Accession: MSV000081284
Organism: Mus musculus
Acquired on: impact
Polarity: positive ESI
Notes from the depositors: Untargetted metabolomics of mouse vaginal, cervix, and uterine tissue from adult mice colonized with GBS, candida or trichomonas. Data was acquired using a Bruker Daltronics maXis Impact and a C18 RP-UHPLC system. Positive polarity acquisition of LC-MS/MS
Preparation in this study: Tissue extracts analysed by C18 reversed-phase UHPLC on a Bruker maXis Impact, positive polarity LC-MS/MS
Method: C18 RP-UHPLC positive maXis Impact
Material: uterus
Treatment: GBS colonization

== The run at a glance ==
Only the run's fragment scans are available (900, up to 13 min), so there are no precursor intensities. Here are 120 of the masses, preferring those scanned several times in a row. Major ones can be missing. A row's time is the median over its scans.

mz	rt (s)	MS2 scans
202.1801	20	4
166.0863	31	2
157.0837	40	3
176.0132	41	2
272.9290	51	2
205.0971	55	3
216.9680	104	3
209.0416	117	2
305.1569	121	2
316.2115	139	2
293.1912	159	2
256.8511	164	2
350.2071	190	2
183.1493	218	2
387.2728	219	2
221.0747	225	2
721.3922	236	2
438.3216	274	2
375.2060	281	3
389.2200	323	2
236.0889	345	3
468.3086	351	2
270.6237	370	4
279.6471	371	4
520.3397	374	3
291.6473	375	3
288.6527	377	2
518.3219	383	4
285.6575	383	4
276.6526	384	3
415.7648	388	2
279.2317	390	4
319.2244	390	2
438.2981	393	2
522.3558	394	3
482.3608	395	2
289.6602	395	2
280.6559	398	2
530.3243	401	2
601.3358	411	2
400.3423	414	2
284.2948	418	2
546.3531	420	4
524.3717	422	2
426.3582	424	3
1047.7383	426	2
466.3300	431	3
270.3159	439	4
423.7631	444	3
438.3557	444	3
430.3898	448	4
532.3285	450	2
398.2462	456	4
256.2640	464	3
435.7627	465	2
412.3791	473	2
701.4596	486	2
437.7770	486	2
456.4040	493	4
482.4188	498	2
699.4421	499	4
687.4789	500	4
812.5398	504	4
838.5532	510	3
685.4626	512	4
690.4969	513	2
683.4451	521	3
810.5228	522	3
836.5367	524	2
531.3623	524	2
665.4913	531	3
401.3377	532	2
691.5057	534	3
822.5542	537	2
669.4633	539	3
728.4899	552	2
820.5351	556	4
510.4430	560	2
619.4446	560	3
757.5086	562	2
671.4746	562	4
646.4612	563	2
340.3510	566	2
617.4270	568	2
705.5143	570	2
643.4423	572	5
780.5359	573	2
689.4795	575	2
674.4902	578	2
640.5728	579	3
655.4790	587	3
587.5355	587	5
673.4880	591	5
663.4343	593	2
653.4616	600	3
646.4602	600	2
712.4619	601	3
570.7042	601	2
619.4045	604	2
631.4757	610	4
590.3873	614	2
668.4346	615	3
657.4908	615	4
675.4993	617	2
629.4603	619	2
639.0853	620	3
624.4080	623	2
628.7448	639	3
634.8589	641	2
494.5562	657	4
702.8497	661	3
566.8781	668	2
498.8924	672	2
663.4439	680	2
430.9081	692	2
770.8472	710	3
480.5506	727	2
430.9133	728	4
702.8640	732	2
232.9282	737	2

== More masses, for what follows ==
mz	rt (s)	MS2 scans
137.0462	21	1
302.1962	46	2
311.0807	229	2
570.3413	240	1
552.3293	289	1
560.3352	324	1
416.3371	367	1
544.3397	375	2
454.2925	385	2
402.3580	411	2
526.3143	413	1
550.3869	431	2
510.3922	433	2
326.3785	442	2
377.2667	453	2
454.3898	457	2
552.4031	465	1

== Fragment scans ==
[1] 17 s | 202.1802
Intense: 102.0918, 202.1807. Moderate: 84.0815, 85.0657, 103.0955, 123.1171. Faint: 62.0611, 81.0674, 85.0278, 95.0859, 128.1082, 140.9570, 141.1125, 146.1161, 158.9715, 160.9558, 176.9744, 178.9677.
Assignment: Neutral formula C11H23NO2 ([M+H]+); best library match 4-Hydroxy-1-(2-hydroxyethyl)-2,2,6,6-tetramethylpiperidine, SMILES CC1(C)CC(O)CC(C)(C)N1CCO.
Peak assignments:
- 202.1807 = precursor
- 128.1082 = C7H14NO+
- 123.1171 = C9H15+
- 102.0918 = C5H12NO+
- 95.0859 = C7H11+
- 85.0657 = C5H9O+
- 84.0815 = C5H10N+ tetrahydropyridinium (piperidine type)

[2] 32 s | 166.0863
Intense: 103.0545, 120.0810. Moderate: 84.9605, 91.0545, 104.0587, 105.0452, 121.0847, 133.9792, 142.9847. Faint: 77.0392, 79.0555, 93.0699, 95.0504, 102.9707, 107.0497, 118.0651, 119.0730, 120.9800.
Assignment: [M+H]+ of C9H11NO2: Phenylalanine, NC(Cc1ccccc1)C(=O)O. Confidence 0.91. Likely class: Carboxylic acids and derivatives.
Peak assignments:
- 120.0810 = C8H10N+ phenylalanine immonium
- 103.0545 = C8H7+
- 95.0504 = C6H7O+
- 93.0699 = C7H9+ (*Cc1ccccc1)
- 91.0545 = C7H7+ benzyl/tropylium
Structure candidates for C9H11NO2 [M+H]+, most likely first:
- Phenylalanine, NC(Cc1ccccc1)C(=O)O (91%)
- something else (9%)

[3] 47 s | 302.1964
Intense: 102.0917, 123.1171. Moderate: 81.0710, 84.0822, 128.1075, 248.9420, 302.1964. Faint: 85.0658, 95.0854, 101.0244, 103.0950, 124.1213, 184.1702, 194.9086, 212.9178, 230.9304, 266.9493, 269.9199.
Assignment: Tentatively CC1(C)CC(OC(=O)CCC(=O)O)CC(C)(C)N1CCO (C15H27NO5, [M+H]+). Confidence 0.65.
Peak assignments:
- 302.1964 = precursor
- 128.1075 = C7H14NO+
- 123.1171 = C9H15+
- 102.0917 = C5H12NO+
- 81.0710 = C6H9+
Structure candidates for C15H27NO5 [M+H]+, most likely first:
- CC1(C)CC(OC(=O)CCC(=O)O)CC(C)(C)N1CCO (65%)
- CC1(C)CC(O)CC(C)(C)N1CCOC(=O)CCC(=O)O (5%)
- CCON1C(C)(C)CC(OC(=O)CCC(=O)O)CC1(C)C (4%)
- CC(O)N1C(C)(C)CC(OC(=O)CCC(=O)O)CC1(C)C (3%)
- something else (23%)

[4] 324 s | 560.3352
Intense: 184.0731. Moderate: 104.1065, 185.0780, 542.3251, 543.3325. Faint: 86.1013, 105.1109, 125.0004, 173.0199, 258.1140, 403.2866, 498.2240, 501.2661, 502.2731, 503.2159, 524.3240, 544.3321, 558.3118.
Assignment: Probably LPC 20:4;O, C28H50NO8P, as [M+H]+. Confidence 0.79.
Peak assignments:
- 542.3251 = C28H49NO7P+
- 125.0004 = C2H6O4P+
- 104.1065 = C5H14NO+

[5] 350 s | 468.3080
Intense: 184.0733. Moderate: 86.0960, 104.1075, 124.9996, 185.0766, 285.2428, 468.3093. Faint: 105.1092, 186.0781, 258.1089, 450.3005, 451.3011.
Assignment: lysophosphatidylcholine; LPC 14:0; C22H46NO7P; [M+H]+.
Peak assignments:
- 468.3093 = precursor
- 285.2428 = C17H33O3+
- 124.9996 = C2H6O4P+
- 104.1075 = C5H14NO+
- 86.0960 = C5H12N+

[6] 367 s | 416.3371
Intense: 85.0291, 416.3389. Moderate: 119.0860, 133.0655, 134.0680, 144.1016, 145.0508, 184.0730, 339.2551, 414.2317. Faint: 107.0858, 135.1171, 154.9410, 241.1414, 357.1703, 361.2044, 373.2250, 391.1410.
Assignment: Level 3: CAR 16:0;O | C23H45NO5 | [M+H]+. The places of the oxygens and of any double bond are not determined.
Peak assignments:
- 416.3389 = precursor
- 145.0508 = C6H9O4+
- 144.1016 = C7H14NO2+
- 135.1171 = C10H15+
- 133.0655 = C9H9O+
- 119.0860 = C9H11+
- 107.0858 = C8H11+
- 85.0291 = C4H5O2+

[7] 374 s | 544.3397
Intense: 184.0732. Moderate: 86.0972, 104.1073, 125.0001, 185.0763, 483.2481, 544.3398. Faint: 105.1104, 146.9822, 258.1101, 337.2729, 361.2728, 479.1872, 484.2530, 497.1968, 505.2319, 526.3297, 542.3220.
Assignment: [M+H]+ of LPC 20:4, C28H50NO7P (rule-based lipid annotation).
Peak assignments:
- 544.3398 = precursor
- 125.0001 = C2H6O4P+
- 104.1073 = C5H14NO+
- 86.0972 = C5H12N+

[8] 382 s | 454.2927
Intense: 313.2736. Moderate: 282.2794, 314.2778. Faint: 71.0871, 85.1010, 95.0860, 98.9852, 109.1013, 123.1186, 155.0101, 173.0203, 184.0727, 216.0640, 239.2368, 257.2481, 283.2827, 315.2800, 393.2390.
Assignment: Lipid: LPE 16:0 (C21H44NO7P, [M+H]+).
Peak assignments:
- 313.2736 = C19H37O3+
- 282.2794 = C18H36NO+
- 155.0101 = C3H8O5P+

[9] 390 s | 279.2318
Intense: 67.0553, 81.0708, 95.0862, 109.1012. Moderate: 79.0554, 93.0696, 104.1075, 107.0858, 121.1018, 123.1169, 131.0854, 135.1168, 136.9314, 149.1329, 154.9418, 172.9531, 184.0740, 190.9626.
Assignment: Probably FA 18:3, C18H30O2, as [M+H]+. Confidence 0.77.
Peak assignments:
- 149.1329 = C11H17+
- 135.1168 = C10H15+
- 131.0854 = C10H11+
- 123.1169 = C9H15+
- 121.1018 = C9H13+
- 109.1012 = C8H13+
- 107.0858 = C8H11+
- 95.0862 = C7H11+
- 93.0696 = C7H9+
- 81.0708 = C6H9+
- 79.0554 = C6H7+
- 67.0553 = C5H7+

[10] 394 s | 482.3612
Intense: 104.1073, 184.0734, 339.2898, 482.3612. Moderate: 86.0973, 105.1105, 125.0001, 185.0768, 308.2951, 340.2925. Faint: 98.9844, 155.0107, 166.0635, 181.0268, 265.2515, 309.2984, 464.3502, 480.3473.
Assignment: Tentative: LPC O-16:0 (C24H52NO6P, [M+H]+). Class: ether lysophosphatidylcholine.
Peak assignments:
- 482.3612 = precursor
- 166.0635 = C5H13NO3P+
- 125.0001 = C2H6O4P+
- 104.1073 = C5H14NO+
- 98.9844 = H4O4P+
- 86.0973 = C5H12N+

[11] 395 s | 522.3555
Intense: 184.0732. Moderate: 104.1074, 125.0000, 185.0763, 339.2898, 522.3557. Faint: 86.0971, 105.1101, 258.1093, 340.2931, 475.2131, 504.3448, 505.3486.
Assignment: Level 3: LPC 18:1 | C26H52NO7P | [M+H]+.
Peak assignments:
- 522.3557 = precursor
- 504.3448 = C26H51NO6P+
- 339.2898 = C21H39O3+
- 125.0000 = C2H6O4P+
- 104.1074 = C5H14NO+
- 86.0971 = C5H12N+

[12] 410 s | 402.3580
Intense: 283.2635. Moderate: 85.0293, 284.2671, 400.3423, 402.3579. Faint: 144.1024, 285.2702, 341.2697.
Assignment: Tentatively 2-hexadecanoyloxyethyl-bis(2-hydroxyethyl)-methylazanium, CCCCCCCCCCCCCCCC(=O)OCC[N+](C)(CCO)CCO or a related isomer (C23H48NO4, [M]+). Confidence 0.70.
Peak assignments:
- 402.3579 = precursor
- 283.2635 = C18H35O2+
- 85.0293 = C4H5O2+

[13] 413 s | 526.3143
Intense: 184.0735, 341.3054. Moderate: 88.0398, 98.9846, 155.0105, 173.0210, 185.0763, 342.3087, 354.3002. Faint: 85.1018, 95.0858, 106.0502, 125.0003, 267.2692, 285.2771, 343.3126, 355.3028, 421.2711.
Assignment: Tentatively the lipid LPS 18:0 (C24H48NO9P, [M+H]+). Confidence 0.58.
Peak assignments:
- 354.3002 = C21H40NO3+
- 341.3054 = C21H41O3+
- 173.0210 = C3H10O6P+
- 155.0105 = C3H8O5P+
- 98.9846 = H4O4P+
- 88.0398 = C3H6NO2+

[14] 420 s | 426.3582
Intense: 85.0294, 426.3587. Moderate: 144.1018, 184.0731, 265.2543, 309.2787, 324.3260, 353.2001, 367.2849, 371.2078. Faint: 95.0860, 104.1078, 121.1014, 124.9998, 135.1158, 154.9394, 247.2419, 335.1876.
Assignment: Level 3: CAR 18:1 | C25H47NO4 | [M+H]+.
Peak assignments:
- 426.3587 = precursor
- 367.2849 = C22H39O4+
- 324.3260 = C21H42NO+
- 309.2787 = C20H37O2+
- 265.2543 = C18H33O+
- 144.1018 = C7H14NO2+
- 85.0294 = C4H5O2+

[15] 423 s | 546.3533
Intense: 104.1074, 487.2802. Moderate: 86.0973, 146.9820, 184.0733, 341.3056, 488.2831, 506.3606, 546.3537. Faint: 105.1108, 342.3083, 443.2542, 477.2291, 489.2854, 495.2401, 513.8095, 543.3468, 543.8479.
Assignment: [M+Na]+ of C26H54NO7P. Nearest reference: LPC 18:0; the fit is partial.
Peak assignments:
- 487.2802 = C23H45NaO7P+
- 341.3056 = C21H41O3+
- 146.9820 = C2H5NaO4P+
- 104.1074 = C5H14NO+
- 86.0973 = C5H12N+

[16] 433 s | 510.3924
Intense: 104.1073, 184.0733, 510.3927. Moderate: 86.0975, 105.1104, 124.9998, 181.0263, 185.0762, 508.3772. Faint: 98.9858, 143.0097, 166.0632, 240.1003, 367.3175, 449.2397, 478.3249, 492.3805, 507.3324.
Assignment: [M+H]+ of LPC O-18:0, C26H56NO6P; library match, given at the level the spectrum supports. The spectrum gives chain length, not branching or attachment site. (ether lysophosphatidylcholine).
Peak assignments:
- 510.3927 = precursor
- 124.9998 = C2H6O4P+
- 104.1073 = C5H14NO+
- 86.0975 = C5H12N+

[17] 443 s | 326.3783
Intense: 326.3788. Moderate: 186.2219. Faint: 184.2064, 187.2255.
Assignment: Didecyl-dimethylammonium, CCCCCCCCCC[N+](C)(C)CCCCCCCCCC or a close isomer (C22H48N, [M]+). Confidence 0.96. Likely class: Organonitrogen compounds.
Peak assignments:
- 326.3788 = precursor
- 186.2219 = C12H28N+
- 184.2064 = C12H26N+

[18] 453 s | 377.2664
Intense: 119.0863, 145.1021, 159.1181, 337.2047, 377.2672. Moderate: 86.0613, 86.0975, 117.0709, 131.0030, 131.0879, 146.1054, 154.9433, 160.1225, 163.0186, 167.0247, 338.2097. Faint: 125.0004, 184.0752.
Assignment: Tentatively the lipid MG 18:2 (C21H38O4, [M+Na]+). This ion alone may not settle the call. Confidence 0.67.
Peak assignments:
- 377.2672 = precursor
- 159.1181 = C12H15+
- 145.1021 = C11H13+
- 119.0863 = C9H11+
- 117.0709 = C9H9+

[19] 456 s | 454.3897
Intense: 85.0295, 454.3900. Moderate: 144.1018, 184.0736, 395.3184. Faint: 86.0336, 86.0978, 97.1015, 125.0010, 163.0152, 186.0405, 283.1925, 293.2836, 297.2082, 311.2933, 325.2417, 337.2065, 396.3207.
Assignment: CAR 20:1, C27H51NO4, [M+H]+; acylcarnitine by its class-specific fragments.
Peak assignments:
- 454.3900 = precursor
- 144.1018 = C7H14NO2+
- 85.0295 = C4H5O2+

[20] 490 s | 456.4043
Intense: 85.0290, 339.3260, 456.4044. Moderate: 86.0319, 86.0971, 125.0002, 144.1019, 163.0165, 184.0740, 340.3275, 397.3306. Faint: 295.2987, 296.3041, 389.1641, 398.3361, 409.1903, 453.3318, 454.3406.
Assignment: CAR 20:0, C27H53NO4, [M+H]+; acylcarnitine by its class-specific fragments.
Peak assignments:
- 456.4044 = precursor
- 339.3260 = C22H43O2+
- 144.1019 = C7H14NO2+
- 86.0971 = C5H12N+
- 85.0290 = C4H5O2+

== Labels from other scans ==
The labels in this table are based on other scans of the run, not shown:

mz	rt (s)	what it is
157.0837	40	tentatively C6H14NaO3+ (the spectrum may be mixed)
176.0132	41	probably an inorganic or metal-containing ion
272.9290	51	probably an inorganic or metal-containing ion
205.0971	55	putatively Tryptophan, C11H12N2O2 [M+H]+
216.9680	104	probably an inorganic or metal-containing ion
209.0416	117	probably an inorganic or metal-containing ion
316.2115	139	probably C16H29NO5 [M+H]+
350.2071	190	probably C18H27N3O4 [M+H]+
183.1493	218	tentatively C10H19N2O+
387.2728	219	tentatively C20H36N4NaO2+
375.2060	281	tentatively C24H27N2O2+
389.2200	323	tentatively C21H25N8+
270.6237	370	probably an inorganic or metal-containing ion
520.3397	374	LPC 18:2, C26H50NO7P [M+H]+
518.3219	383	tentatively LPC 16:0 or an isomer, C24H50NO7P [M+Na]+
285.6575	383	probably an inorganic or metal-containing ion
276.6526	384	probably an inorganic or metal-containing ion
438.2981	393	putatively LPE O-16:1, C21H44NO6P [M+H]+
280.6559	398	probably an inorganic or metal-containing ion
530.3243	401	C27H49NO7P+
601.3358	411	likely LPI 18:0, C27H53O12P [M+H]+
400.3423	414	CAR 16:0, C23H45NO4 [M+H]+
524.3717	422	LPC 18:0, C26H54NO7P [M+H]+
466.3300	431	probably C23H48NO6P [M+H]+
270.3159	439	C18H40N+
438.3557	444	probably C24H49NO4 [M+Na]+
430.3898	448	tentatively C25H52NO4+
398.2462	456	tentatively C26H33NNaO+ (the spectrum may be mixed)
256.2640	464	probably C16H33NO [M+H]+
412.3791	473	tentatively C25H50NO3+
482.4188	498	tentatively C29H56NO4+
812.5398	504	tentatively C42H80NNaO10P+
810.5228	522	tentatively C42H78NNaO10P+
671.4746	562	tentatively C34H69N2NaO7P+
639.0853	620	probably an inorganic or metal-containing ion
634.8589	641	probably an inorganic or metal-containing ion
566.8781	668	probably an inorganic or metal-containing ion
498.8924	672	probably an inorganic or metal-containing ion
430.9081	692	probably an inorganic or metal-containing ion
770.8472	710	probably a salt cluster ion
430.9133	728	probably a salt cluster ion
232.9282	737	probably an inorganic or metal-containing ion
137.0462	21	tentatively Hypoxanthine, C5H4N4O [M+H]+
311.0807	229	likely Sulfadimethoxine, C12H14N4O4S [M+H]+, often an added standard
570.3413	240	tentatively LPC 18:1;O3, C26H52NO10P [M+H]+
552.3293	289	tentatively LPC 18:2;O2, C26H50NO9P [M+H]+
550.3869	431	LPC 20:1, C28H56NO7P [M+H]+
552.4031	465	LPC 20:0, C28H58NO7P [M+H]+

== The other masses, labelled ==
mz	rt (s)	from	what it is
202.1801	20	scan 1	putatively 4-Hydroxy-1-(2-hydroxyethyl)-2,2,6,6-tetramethylpiperidine, C11H23NO2 [M+H]+, usually a lab contaminant
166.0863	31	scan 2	Phenylalanine, C9H11NO2 [M+H]+
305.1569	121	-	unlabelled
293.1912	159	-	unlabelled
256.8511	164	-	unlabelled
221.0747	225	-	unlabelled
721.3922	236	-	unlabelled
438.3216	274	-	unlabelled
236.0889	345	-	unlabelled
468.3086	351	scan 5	LPC 14:0, C22H46NO7P [M+H]+
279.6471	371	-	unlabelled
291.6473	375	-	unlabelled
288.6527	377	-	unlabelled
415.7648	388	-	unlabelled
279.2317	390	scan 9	likely FA 18:3, C18H30O2 [M+H]+
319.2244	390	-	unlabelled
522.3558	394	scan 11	LPC 18:1, C26H52NO7P [M+H]+
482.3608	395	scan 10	tentatively LPC O-16:0 or an isomer, C24H52NO6P [M+H]+
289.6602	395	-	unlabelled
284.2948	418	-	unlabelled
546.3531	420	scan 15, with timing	probably [M+Na]+ of the molecule that gives 524.3717 (LPC 18:0)
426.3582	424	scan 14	CAR 18:1, C25H47NO4 [M+H]+
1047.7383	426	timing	probably [2M+H]+ of the molecule that gives 524.3717 (LPC 18:0)
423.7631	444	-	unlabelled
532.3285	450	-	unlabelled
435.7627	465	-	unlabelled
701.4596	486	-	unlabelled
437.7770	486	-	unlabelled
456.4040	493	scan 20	CAR 20:0, C27H53NO4 [M+H]+
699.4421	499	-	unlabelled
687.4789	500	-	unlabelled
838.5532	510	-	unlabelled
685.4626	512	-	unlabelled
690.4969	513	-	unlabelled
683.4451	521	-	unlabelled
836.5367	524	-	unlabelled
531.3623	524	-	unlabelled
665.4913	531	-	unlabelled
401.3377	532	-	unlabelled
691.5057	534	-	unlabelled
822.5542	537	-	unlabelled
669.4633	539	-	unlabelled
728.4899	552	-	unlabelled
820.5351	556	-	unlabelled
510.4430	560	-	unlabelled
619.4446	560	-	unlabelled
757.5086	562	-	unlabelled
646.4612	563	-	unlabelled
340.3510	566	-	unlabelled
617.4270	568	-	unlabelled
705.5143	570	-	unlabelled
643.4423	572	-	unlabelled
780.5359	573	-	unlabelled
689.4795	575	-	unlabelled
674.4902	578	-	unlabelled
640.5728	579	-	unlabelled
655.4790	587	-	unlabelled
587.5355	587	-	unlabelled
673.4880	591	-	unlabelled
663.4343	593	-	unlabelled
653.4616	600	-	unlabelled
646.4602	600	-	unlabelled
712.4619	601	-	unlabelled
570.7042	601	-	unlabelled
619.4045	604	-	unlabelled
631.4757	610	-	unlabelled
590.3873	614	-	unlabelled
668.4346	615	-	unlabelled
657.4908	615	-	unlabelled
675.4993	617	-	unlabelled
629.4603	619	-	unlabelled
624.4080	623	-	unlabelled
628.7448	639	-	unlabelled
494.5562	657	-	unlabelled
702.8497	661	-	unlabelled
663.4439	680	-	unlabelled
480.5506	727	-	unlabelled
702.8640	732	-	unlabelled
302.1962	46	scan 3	tentatively CC1(C)CC(OC(=O)CCC(=O)O)CC(C)(C)N1CCO, C15H27NO5 [M+H]+, usually a lab contaminant
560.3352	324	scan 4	likely LPC 20:4;O, C28H50NO8P [M+H]+
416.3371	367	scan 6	CAR 16:0;O, C23H45NO5 [M+H]+
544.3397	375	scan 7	LPC 20:4, C28H50NO7P [M+H]+
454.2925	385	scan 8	LPE 16:0, C21H44NO7P [M+H]+
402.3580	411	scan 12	tentatively 2-hexadecanoyloxyethyl-bis(2-hydroxyethyl)-methylazanium or an isomer, C23H48NO4 [M]+, usually a lab contaminant
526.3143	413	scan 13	tentatively LPS 18:0, C24H48NO9P [M+H]+
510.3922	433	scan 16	putatively LPC O-18:0, C26H56NO6P [M+H]+
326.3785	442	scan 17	Didecyl-dimethylammonium or an isomer, C22H48N [M]+, usually a lab contaminant
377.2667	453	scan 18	tentatively MG 18:2, C21H38O4 [M+Na]+
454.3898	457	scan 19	CAR 20:1, C27H51NO4 [M+H]+

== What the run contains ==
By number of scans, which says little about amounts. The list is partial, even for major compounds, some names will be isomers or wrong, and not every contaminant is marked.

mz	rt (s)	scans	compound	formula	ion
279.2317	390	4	likely FA 18:3	C18H30O2	[M+H]+
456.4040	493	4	CAR 20:0	C27H53NO4	[M+H]+
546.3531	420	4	LPC 18:0	C26H54NO7P	probably [M+Na]+
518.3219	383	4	tentatively LPC 16:0 or an isomer	C24H50NO7P	[M+Na]+
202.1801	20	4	putatively 4-Hydroxy-1-(2-hydroxyethyl)-2,2,6,6-tetramethylpiperidine, usually a lab contaminant	C11H23NO2	[M+H]+
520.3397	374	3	LPC 18:2	C26H50NO7P	[M+H]+
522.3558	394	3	LPC 18:1	C26H52NO7P	[M+H]+
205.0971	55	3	putatively Tryptophan	C11H12N2O2	[M+H]+
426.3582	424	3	CAR 18:1	C25H47NO4	[M+H]+
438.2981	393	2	putatively LPE O-16:1	C21H44NO6P	[M+H]+
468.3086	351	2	LPC 14:0	C22H46NO7P	[M+H]+
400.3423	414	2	CAR 16:0	C23H45NO4	[M+H]+
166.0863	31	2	Phenylalanine	C9H11NO2	[M+H]+
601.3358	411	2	likely LPI 18:0	C27H53O12P	[M+H]+
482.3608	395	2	tentatively LPC O-16:0 or an isomer	C24H52NO6P	[M+H]+
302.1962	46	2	tentatively CC1(C)CC(OC(=O)CCC(=O)O)CC(C)(C)N1CCO, usually a lab contaminant	C15H27NO5	[M+H]+
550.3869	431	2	LPC 20:1	C28H56NO7P	[M+H]+
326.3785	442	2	Didecyl-dimethylammonium or an isomer, usually a lab contaminant	C22H48N	[M]+
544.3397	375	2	LPC 20:4	C28H50NO7P	[M+H]+
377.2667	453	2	tentatively MG 18:2	C21H38O4	[M+Na]+
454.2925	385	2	LPE 16:0	C21H44NO7P	[M+H]+
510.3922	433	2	putatively LPC O-18:0	C26H56NO6P	[M+H]+
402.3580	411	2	tentatively 2-hexadecanoyloxyethyl-bis(2-hydroxyethyl)-methylazanium or an isomer, usually a lab contaminant	C23H48NO4	[M]+
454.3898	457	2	CAR 20:1	C27H51NO4	[M+H]+
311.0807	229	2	likely Sulfadimethoxine, often an added standard	C12H14N4O4S	[M+H]+
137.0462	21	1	tentatively Hypoxanthine	C5H4N4O	[M+H]+
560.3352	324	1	likely LPC 20:4;O	C28H50NO8P	[M+H]+
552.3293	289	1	tentatively LPC 18:2;O2	C26H50NO9P	[M+H]+
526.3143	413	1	tentatively LPS 18:0	C24H48NO9P	[M+H]+
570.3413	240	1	tentatively LPC 18:1;O3	C26H52NO10P	[M+H]+
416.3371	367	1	CAR 16:0;O	C23H45NO5	[M+H]+
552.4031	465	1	LPC 20:0	C28H58NO7P	[M+H]+